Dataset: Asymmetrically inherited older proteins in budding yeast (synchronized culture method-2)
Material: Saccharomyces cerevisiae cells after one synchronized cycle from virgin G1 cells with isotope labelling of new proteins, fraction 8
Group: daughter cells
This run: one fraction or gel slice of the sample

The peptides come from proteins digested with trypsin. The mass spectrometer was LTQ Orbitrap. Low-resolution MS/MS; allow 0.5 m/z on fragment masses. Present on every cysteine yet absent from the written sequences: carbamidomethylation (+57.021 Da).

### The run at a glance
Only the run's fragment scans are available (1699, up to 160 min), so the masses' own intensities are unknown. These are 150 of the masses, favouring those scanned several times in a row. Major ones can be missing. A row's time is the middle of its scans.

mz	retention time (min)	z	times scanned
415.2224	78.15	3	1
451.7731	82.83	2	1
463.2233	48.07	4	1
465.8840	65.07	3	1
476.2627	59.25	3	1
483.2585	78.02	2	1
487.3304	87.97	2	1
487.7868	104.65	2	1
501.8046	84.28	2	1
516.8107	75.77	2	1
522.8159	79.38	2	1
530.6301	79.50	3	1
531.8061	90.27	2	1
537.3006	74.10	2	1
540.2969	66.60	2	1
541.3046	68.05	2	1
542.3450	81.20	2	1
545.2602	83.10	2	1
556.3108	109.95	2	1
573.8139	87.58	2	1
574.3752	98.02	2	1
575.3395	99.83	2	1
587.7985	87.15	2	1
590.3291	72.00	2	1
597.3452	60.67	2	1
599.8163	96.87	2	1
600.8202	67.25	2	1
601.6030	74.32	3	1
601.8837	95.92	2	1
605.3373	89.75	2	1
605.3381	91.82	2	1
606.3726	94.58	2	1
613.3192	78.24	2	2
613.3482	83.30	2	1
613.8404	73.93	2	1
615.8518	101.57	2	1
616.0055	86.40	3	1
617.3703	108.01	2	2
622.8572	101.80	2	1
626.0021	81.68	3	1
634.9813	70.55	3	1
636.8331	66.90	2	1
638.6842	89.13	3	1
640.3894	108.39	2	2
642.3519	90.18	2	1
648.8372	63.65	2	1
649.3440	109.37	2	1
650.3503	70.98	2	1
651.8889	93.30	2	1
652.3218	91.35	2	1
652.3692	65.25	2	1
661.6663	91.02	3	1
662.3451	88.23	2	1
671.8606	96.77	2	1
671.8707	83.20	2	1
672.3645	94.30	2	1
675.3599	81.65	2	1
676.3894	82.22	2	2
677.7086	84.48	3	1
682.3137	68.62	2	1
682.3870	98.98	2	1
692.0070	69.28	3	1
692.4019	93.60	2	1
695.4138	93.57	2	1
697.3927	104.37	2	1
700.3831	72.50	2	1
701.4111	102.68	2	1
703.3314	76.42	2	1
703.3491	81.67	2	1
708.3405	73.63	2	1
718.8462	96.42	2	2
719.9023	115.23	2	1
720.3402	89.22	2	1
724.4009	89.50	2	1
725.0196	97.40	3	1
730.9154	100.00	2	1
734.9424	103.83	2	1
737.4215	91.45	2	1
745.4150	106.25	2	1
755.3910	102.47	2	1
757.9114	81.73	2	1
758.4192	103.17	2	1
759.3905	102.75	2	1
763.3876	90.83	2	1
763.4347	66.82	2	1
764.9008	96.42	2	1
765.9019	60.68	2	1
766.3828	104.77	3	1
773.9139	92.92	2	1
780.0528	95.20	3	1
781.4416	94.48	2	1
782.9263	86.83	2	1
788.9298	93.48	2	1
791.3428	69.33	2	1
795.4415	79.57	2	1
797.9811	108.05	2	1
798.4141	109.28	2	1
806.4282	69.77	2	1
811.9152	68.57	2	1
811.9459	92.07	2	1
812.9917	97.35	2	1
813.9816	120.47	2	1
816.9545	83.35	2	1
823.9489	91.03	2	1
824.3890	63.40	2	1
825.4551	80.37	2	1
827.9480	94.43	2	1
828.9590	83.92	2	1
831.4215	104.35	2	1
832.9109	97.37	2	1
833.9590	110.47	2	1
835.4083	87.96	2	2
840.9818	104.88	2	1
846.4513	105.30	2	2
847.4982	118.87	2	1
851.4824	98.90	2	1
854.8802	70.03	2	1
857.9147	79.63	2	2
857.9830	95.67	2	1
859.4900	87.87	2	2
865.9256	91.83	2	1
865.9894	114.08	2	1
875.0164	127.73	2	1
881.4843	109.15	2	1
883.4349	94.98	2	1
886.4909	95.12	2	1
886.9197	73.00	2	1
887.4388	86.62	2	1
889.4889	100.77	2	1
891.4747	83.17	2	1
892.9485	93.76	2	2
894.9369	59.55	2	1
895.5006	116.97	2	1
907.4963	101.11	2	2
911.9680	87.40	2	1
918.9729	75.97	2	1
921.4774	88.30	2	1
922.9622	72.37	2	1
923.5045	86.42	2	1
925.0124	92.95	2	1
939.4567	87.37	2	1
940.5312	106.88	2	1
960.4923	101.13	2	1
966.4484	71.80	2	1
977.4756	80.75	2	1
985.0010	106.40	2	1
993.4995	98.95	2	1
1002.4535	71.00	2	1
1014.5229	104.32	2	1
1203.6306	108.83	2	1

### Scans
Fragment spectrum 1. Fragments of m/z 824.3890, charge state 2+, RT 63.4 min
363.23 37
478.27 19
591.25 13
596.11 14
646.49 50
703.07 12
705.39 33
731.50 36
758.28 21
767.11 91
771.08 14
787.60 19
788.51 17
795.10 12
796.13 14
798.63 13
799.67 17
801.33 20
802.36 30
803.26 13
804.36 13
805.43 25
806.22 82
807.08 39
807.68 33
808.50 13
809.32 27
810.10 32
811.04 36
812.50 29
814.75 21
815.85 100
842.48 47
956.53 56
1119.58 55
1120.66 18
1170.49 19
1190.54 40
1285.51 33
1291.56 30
Fragment ions:
363.23 → y3
478.27 → y4
591.25 → y5
705.39 → y6
842.48 → y7
956.53 → y8
1119.58 → y9
1190.54 → y10
596.11 → y10++
1291.56 → y11
646.49 → y11++
703.07 → y12++
731.50 → y13++
767.11 → y14++
806.22 → b8
1170.49 → b11
1285.51 → b12
807.08 → b8 iso1
1120.66 → y9 iso1
Sequence: DAGLTAYNHNIDTSR
Assignment confidence: secure
From: Biotin synthase, mitochondrial (BIO2, P32451)

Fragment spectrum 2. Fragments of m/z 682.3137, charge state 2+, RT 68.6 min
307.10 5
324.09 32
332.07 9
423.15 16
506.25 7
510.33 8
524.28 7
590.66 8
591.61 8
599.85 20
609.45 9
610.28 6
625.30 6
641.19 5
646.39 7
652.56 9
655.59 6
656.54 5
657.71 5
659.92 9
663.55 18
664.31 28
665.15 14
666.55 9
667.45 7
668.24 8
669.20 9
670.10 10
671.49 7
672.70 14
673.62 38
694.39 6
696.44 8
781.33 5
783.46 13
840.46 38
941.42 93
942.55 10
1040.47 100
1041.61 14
Fragment ions:
510.33 → y4
625.30 → y5
696.44 → y6
783.46 → y7
840.46 → y8
941.42 → y9
1040.47 → y10
324.09 → b2
423.15 → b3
524.28 → b4
668.24 → b6
307.10 → b2-NH3
506.25 → b4-H2O
673.62 → parent-H2O++
942.55 → y9 iso1
1041.61 → y10 iso1
Sequence: YCVTGSADYSIK
Assignment confidence: secure
From: Eukaryotic translation initiation factor 3 subunit I (TIF34, P40217)

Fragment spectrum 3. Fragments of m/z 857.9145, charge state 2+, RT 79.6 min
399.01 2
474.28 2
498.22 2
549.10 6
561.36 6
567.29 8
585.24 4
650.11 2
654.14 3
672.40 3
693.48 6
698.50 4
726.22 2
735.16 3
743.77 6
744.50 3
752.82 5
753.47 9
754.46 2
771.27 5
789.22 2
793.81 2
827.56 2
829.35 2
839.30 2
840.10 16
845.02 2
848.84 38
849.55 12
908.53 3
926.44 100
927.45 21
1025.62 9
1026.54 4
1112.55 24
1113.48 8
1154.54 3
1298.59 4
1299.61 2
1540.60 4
Fragment ions:
474.28 → y4
561.36 → y5
698.50 → y6
926.44 → y8
1025.62 → y9
1112.55 → y10
1298.59 → y11
693.48 → y12++
743.77 → y13++
1154.54 → b10
1540.60 → b14
908.53 → y8-H2O
585.24 → b5-H2O
672.40 → b6-H2O
771.27 → b7-H2O
848.84 → parent-H2O++
927.45 → y8 iso1
1026.54 → y9 iso1
1113.48 → y10 iso1
1299.61 → y11 iso1
Sequence: EVTSWSVPMHSAIDR
Assignment confidence: secure
From: Coatomer subunit beta' (SEC27, P41811)

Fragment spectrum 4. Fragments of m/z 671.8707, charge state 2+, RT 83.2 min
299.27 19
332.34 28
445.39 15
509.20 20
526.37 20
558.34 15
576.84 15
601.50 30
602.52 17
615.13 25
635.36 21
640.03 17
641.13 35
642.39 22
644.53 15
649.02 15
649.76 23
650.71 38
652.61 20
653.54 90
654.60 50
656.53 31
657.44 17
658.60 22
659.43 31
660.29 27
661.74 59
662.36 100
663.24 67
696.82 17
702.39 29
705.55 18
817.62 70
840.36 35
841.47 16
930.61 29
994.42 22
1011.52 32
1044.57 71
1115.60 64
Fragment ions:
332.34 → y3
445.39 → y4
558.34 → y5
702.39 → y7
817.62 → y8
930.61 → y9
1044.57 → y10
1115.60 → y11
299.27 → b3
526.37 → b5
641.13 → b6
1011.52 → b10
509.20 → b5-NH3
994.42 → b10-NH3
615.13 → y12++ or y6
Sequence: NLANLDSGLIGQK
Assignment confidence: secure
From: Transcriptional protein SWT1 (SWT1, Q12104)

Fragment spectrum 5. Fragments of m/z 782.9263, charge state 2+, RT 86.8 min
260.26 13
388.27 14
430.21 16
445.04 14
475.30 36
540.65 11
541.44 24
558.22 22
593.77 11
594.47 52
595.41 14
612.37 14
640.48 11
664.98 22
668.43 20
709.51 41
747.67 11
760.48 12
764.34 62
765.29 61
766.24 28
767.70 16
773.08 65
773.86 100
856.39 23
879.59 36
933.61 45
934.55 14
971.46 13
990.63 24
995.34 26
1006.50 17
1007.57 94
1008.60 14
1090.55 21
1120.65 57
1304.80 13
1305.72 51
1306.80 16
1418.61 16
Fragment ions:
594.47 → y5
709.51 → y6
879.59 → y8
1007.57 → y9
1120.65 → y10
1305.72 → y12
260.26 → b2
445.04 → b4
558.22 → b5
856.39 → b8
971.46 → b9
990.63 → y9-NH3
668.43 → b6-H2O
773.86 → parent-H2O++
595.41 → y5 iso1
1008.60 → y9 iso1
1306.80 → y12 iso1
Sequence: CVGQIQVADLSQIK(+6)
Assignment confidence: probable
From: SVP1-like protein 2 (HSV2, P50079)

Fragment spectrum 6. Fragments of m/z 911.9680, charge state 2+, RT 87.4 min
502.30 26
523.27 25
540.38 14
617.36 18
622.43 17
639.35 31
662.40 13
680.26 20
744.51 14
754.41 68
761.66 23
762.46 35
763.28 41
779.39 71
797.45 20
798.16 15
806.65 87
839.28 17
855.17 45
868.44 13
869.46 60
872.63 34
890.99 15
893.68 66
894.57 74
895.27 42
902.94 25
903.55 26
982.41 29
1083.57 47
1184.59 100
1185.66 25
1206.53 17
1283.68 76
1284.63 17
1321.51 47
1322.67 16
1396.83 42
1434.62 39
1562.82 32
Fragment ions:
502.30 → y4
617.36 → y5
754.41 → y6
869.46 → y7
982.41 → y8
1083.57 → y9
1184.59 → y10
1283.68 → y11
1396.83 → y12
763.28 → y13++
806.65 → y14++
855.17 → y15++
540.38 → b5
639.35 → b6
1206.53 → b11
1321.51 → b12
1434.62 → b13
1562.82 → b14
797.45 → y14-H2O++
523.27 → b5-NH3
622.43 → b6-NH3
902.94 → parent-H2O++
1185.66 → y10 iso1
1284.63 → y11 iso1
1322.67 → b12 iso1
Sequence: NPSQIVTTLDHDIQNK
Assignment confidence: secure
From: Homoaconitase, mitochondrial (LYS4, P49367)

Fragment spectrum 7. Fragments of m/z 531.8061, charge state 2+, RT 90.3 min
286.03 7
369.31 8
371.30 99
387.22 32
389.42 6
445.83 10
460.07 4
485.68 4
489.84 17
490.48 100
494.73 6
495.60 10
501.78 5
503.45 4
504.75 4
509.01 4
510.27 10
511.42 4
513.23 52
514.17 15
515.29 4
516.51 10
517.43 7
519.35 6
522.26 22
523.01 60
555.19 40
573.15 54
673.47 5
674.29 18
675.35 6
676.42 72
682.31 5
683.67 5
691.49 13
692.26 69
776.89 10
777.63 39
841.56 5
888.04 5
Fragment ions:
387.22 → y3
692.26 → y6
371.30 → b3
676.42 → b6
369.31 → y3-H2O
674.29 → y6-H2O
523.01 → parent-H2O++
Sequence: VRDAFSIVR
Assignment confidence: favoured
From: Peroxisomal long-chain fatty acid import protein 1 (PXA2, P34230), if the peptide is right

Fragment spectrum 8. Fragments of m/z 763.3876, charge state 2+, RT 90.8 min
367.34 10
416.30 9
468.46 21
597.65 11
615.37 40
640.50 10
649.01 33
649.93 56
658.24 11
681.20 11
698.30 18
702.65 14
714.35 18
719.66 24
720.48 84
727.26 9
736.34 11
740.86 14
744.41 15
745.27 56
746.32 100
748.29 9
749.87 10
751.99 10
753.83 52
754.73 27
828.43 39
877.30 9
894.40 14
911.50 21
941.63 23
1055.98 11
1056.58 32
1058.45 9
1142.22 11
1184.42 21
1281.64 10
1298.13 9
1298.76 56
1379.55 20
Fragment ions:
367.34 → y3
468.46 → y4
615.37 → y5
714.35 → y6
828.43 → y7
941.63 → y8
1056.58 → y9
1184.42 → y10
1298.76 → y11
649.93 → y11++
698.30 → b6
911.50 → b8
1058.45 → b9
1379.55 → b12
1281.64 → y11-NH3
894.40 → b8-NH3
Sequence: NINQDLNVFTGYK
Assignment confidence: secure
From: Decapping nuclease RAI1 (RAI1, P53063)

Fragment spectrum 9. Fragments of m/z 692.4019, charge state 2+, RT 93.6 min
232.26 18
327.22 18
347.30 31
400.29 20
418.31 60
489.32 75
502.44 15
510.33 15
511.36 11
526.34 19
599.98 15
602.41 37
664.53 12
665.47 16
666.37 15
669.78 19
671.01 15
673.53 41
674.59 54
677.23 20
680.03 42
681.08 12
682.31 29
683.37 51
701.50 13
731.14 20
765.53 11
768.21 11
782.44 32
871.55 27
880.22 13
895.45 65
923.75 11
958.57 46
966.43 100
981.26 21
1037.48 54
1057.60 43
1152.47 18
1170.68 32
Fragment ions:
232.26 → y2
347.30 → y3
418.31 → y4
489.32 → y5
602.41 → y6
701.50 → y7
871.55 → y9
958.57 → y10
1057.60 → y11
1170.68 → y12
327.22 → b3
782.44 → b8
895.45 → b9
966.43 → b10
1037.48 → b11
1152.47 → b12
400.29 → y4-H2O
665.47 → b7-H2O
765.53 → b8-NH3
Sequence: NVIVSGIVLAADGR
Assignment confidence: secure
From: Isoleucine--tRNA ligase, cytoplasmic (ILS1, P09436)

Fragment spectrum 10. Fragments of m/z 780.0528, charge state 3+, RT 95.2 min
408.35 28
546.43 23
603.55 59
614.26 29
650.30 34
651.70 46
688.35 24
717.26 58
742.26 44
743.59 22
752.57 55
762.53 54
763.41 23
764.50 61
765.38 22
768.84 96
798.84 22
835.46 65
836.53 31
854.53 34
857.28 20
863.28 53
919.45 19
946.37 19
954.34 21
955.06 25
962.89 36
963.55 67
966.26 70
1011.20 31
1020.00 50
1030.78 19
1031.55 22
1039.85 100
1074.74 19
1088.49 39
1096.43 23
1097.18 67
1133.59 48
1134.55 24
Fragment ions:
408.35 → y3
650.30 → y5
764.50 → y6
835.46 → y7
963.55 → y8
546.43 → y9++
603.55 → y10++
798.84 → y13++
863.28 → y14++
919.45 → y15++
962.89 → y16++
1020.00 → y17++
614.26 → b6
742.26 → b7
857.28 → b8
1133.59 → b10
688.35 → b12++
752.57 → b13++
966.26 → b17++
1039.85 → b18++
1096.43 → b19++
946.37 → y8-NH3
743.59 → b13-H2O++
1030.78 → b18-H2O++
765.38 → y6 iso1
836.53 → y7 iso1
1134.55 → b10 iso1
Sequence: TAQLSLQDYLNQQANNQFNK
Assignment confidence: secure
From: Suppressor protein STM1 (STM1, P39015)

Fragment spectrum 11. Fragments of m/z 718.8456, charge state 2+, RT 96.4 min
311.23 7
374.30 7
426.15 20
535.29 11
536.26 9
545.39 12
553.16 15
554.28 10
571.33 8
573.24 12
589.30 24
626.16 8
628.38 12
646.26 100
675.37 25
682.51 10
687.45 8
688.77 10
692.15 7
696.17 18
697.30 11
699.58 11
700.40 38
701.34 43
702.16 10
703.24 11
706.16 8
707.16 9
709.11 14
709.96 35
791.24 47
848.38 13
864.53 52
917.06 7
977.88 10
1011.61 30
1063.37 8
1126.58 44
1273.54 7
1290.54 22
Fragment ions:
374.30 → y3
589.30 → y5
646.26 → y6
864.53 → y8
1011.61 → y9
1126.58 → y10
311.23 → b2
426.15 → b3
573.24 → b4
791.24 → b6
848.38 → b7
1063.37 → b9
1290.54 → b11
571.33 → y5-H2O
628.38 → y6-H2O
700.40 → y7-NH3
703.24 → b5-NH3
1273.54 → b11-NH3
709.96 → parent-H2O++
Sequence: FYDFFAGSQNLK
Assignment confidence: secure
From: Glycerol-3-phosphate dehydrogenase, mitochondrial (GUT2, P32191)

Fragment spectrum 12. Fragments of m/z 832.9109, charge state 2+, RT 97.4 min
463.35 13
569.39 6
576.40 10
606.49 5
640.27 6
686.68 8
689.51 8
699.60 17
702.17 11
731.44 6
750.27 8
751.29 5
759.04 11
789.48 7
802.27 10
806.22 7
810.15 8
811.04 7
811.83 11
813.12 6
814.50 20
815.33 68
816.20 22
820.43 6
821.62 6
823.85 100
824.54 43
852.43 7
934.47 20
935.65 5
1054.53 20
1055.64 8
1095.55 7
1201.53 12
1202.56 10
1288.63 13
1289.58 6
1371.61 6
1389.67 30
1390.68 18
Fragment ions:
463.35 → y4
576.40 → y5
689.51 → y6
852.43 → y7
1054.53 → y9
1201.53 → y10
1288.63 → y11
1389.67 → y12
1371.61 → y12-H2O
823.85 → parent-H2O++
1055.64 → y9 iso1
1289.58 → y11 iso1
1390.68 → y12 iso1
Sequence: FQTSFSDYLLNTTK
Assignment confidence: secure
From: Suppressor of yeast profilin deletion (SYP1, P25623)

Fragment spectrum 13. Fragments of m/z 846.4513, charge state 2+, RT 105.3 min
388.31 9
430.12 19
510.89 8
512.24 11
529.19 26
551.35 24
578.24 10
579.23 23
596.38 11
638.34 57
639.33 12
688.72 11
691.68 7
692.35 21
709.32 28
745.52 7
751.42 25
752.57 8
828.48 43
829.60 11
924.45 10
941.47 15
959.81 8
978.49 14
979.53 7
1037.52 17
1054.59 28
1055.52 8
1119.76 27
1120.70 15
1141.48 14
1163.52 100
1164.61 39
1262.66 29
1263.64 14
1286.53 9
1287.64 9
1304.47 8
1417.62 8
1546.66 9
Fragment ions:
388.31 → y3
551.35 → y4
638.34 → y5
751.42 → y6
978.49 → y8
1163.52 → y10
1262.66 → y11
745.52 → y13++
430.12 → b4
529.19 → b5
828.48 → b8
941.47 → b9
1054.59 → b10
1141.48 → b11
1304.47 → b12
1417.62 → b13
512.24 → b5-NH3
924.45 → b9-NH3
1037.52 → b10-NH3
1286.53 → b12-H2O
1287.64 → b12-NH3
639.33 → y5 iso1
752.57 → y6 iso1
829.60 → b8 iso1
979.53 → y8 iso1
1055.52 → b10 iso1
1164.61 → y10 iso1
1263.64 → y11 iso1
Sequence: DSNLVGQNIISYLQK
Assignment confidence: secure
From: Coatomer subunit alpha (COP1, P53622)

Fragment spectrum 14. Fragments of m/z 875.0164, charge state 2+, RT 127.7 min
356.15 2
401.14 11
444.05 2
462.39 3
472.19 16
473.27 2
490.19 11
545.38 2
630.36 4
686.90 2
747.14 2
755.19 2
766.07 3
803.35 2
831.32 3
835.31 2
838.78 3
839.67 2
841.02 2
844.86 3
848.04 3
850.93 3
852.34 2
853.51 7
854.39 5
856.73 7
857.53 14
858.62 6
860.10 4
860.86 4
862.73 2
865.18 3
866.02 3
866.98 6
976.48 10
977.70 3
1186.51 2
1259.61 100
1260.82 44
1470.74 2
Fragment ions:
976.48 → y9
1259.61 → y12
630.36 → y12++
766.07 → y15++
490.19 → b5
472.19 → b5-H2O
755.19 → b8-H2O
473.27 → b5-H2O iso1
Sequence: FAASIPSVVNVLDAVIK(+6)
Assignment confidence: favoured
From: Importin subunit beta-4 (KAP123, P40069), if the peptide is right

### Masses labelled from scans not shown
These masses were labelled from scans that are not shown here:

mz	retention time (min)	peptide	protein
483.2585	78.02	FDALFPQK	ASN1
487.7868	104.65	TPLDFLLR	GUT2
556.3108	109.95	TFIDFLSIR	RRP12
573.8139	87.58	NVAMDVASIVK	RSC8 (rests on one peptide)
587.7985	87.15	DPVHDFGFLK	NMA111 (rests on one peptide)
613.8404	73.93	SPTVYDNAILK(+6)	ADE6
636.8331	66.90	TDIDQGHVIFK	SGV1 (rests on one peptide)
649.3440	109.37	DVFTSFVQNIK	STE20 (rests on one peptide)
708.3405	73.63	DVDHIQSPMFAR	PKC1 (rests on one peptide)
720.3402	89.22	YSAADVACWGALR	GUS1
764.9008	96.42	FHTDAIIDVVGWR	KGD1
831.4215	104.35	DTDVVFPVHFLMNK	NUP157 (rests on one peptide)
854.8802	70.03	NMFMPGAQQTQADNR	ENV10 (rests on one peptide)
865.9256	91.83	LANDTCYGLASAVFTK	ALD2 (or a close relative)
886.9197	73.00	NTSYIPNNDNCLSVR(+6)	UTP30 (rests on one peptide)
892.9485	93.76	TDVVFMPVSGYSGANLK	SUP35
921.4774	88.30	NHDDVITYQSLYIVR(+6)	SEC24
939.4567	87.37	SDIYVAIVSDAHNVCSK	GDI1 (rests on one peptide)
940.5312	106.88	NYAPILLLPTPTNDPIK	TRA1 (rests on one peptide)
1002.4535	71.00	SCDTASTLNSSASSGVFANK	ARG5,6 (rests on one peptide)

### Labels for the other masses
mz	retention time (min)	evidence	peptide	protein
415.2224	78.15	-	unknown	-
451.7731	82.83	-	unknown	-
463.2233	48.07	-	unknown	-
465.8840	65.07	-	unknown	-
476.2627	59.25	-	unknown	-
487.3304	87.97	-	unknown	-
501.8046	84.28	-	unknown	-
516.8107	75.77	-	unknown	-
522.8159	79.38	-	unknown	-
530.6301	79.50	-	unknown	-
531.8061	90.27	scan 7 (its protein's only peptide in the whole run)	VRDAFSIVR (uncertain)	PXA2, if the peptide is right (rests on one peptide)
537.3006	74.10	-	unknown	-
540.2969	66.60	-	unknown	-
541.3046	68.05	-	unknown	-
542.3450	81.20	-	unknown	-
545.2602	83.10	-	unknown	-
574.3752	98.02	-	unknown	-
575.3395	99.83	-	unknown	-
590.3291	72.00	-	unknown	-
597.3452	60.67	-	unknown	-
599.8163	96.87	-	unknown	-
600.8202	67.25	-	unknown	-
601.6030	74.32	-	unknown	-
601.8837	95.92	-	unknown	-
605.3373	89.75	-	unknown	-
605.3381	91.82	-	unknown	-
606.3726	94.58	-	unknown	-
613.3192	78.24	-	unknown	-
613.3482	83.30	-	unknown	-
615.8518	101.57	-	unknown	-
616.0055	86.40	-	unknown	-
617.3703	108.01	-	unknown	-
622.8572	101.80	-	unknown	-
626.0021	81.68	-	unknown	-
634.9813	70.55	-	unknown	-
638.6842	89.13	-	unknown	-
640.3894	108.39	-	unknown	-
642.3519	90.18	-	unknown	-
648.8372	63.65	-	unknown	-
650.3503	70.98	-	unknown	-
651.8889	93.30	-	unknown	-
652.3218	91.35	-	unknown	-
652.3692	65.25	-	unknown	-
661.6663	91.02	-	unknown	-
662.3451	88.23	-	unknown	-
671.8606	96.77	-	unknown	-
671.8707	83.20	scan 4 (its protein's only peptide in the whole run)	NLANLDSGLIGQK	SWT1 (rests on one peptide)
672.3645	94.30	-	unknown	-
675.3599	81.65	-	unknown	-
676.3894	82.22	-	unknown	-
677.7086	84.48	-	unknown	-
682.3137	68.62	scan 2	YCVTGSADYSIK	TIF34
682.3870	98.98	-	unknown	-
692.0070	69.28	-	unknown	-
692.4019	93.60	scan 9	NVIVSGIVLAADGR	ILS1
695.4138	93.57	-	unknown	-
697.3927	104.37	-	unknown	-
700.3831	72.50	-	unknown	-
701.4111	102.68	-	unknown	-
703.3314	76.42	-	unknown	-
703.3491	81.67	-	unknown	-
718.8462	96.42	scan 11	FYDFFAGSQNLK	GUT2
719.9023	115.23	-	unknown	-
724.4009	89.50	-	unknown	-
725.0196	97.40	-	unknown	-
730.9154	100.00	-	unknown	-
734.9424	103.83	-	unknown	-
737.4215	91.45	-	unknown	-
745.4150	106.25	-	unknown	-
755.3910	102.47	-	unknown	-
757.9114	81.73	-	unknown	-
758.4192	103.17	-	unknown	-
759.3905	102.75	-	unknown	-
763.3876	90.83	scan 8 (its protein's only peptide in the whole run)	NINQDLNVFTGYK	RAI1 (rests on one peptide)
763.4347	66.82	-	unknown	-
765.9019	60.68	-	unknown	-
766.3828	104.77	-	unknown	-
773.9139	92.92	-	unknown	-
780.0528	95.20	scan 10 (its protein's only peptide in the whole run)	TAQLSLQDYLNQQANNQFNK	STM1 (rests on one peptide)
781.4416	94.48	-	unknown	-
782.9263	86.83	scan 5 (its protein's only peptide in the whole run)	CVGQIQVADLSQIK(+6)	HSV2 (rests on one peptide)
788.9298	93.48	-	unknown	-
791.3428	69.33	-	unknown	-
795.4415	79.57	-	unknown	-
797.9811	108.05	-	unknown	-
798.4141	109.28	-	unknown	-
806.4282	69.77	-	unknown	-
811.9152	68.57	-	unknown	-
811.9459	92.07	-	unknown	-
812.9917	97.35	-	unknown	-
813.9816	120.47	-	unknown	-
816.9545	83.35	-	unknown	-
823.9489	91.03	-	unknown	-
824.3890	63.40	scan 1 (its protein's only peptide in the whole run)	DAGLTAYNHNIDTSR	BIO2 (rests on one peptide)
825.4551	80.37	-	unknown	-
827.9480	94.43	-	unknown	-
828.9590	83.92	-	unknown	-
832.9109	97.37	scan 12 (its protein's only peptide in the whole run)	FQTSFSDYLLNTTK	SYP1 (rests on one peptide)
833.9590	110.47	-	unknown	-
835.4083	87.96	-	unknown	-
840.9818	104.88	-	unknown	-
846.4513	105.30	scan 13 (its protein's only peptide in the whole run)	DSNLVGQNIISYLQK	COP1 (rests on one peptide)
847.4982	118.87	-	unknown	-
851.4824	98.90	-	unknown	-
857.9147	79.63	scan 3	EVTSWSVPMHSAIDR	SEC27
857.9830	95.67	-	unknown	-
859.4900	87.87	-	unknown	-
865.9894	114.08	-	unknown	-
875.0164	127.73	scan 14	FAASIPSVVNVLDAVIK(+6) (uncertain)	KAP123, if the peptide is right
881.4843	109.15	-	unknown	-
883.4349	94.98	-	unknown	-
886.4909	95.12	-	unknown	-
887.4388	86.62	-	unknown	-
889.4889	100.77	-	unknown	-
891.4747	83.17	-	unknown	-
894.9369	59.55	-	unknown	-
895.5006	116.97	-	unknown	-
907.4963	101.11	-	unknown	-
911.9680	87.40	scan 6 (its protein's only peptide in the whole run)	NPSQIVTTLDHDIQNK	LYS4 (rests on one peptide)
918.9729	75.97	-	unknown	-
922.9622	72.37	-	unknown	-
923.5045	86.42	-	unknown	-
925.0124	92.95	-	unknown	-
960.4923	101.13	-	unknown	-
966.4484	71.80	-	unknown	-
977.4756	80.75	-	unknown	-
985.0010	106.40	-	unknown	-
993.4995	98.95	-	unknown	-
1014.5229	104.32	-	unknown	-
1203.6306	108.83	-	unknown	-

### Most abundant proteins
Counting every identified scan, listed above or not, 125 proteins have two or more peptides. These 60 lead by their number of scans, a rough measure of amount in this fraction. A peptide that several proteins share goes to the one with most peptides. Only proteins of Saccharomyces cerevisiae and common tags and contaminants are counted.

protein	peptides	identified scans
Alcohol dehydrogenase 1 (ADH1, P00330)	3	30
Phosphoglycerate kinase (PGK1, P00560)	2	24
Heat shock protein SSA1 (SSA1, P10591)	4	9
Pyruvate decarboxylase isozyme 1 (PDC1, P06169)	3	9
Fatty acid synthase subunit alpha (FAS2, P19097)	6	7
Transposon Ty1-ER1 Gag-Pol polyprotein (TY1B-ER1, Q03612) (or a close relative)	6	7
Multifunctional protein URA2 (URA2, P07259)	6	7
Coatomer subunit beta' (SEC27, P41811)	5	6
Elongation factor 2 (EFT1, P32324)	5	6
Eukaryotic peptide chain release factor GTP-binding subunit (SUP35, P05453)	3	6
ATP synthase subunit 5, mitochondrial (ATP5, P09457)	3	6
Large ribosomal subunit protein uL14A (RPL23A, P0CX41)	2	6
Mannose-1-phosphate guanyltransferase (PSA1, P41940)	3	5
Pyruvate carboxylase 2 (PYC2, P32327)	3	5
Glutamate--tRNA ligase, cytoplasmic (GUS1, P46655)	3	5
Low specificity L-threonine aldolase (GLY1, P37303)	2	5
ATP synthase subunit alpha, mitochondrial (ATP1, P07251)	4	4
Pyruvate kinase 1 (CDC19, P00549)	4	4
ATP-dependent 6-phosphofructokinase subunit alpha (PFK1, P16861)	4	4
Adenosylhomocysteinase (SAH1, P39954)	4	4
FACT complex subunit SPT16 (SPT16, P32558)	4	4
Glycerol-3-phosphate dehydrogenase, mitochondrial (GUT2, P32191)	3	4
Heat shock protein 104 (HSP104, P31539)	3	4
ATP-dependent molecular chaperone HSC82 (HSC82, P15108) (or a close relative)	3	4
Importin subunit beta-4 (KAP123, P40069)	3	4
Non-selective voltage-gated ion channel 1 (POR1, P04840)	3	4
Aconitate hydratase, mitochondrial (ACO1, P19414)	3	4
DNA-directed RNA polymerase I subunit RPA135 (RPA135, P22138)	3	4
Import motor subunit, mitochondrial (SSC1, P0CS90)	3	4
ABC transporter ATP-binding protein ARB1 (ARB1, P40024)	3	4
Elongation factor 3A (YEF3, P16521)	2	4
Small ribosomal subunit protein eS1B (RPS1B, P23248)	2	4
Heat shock protein homolog SSE1 (SSE1, P32589)	2	4
Phosphoglycerate mutase 1 (GPM1, P00950)	2	4
Protein transport protein SEC24 (SEC24, P40482)	2	4
Phosphatidylinositol-3-phosphatase SAC1 (SAC1, P32368)	3	3
Ribosome-associated molecular chaperone SSB2 (SSB2, P40150) (or a close relative)	3	3
Intermembrane lipid transfer protein VPS13 (VPS13, Q07878)	3	3
Cell wall mannoprotein HSP150 (HSP150, P32478)	3	3
Alanine--glyoxylate aminotransferase 1 (AGX1, P43567)	3	3
Asparagine synthetase [glutamine-hydrolyzing] 1 (ASN1, P49089)	3	3
Small COPII coat GTPase SAR1 (SAR1, P20606)	3	3
Glucose-6-phosphate 1-dehydrogenase (ZWF1, P11412)	3	3
Peptidyl-prolyl cis-trans isomerase (CPR1, P14832)	3	3
Ketol-acid reductoisomerase, mitochondrial (ILV5, P06168)	3	3
V-type proton ATPase catalytic subunit A (VMA1, P17255)	3	3
ATP synthase subunit beta, mitochondrial (ATP2, P00830)	3	3
Elongation factor 1-alpha (TEF1, P02994)	2	3
Protein SEY1 (SEY1, Q99287)	2	3
Uncharacterized protein YML079W (YML079W, Q03629)	2	3
Endoplasmic reticulum chaperone BiP (KAR2, P16474)	2	3
S-adenosylmethionine synthase 2 (SAM2, P19358) (or a close relative)	2	3
Obg-like ATPase 1 (OLA1, P38219)	2	3
Phosphomannomutase (SEC53, P07283)	2	3
Ribosome biogenesis protein RPF2 (RPF2, P36160)	2	3
Tryptophan synthase (TRP5, P00931)	2	3
Homoisocitrate dehydrogenase, mitochondrial (LYS12, P40495)	2	3
Glutamate synthase [NADH] (GLT1, Q12680)	2	3
Bifunctional purine biosynthetic protein ADE5,7 (ADE57, P07244)	2	3
Hsp90 co-chaperone Cdc37 (CDC37, P06101)	2	3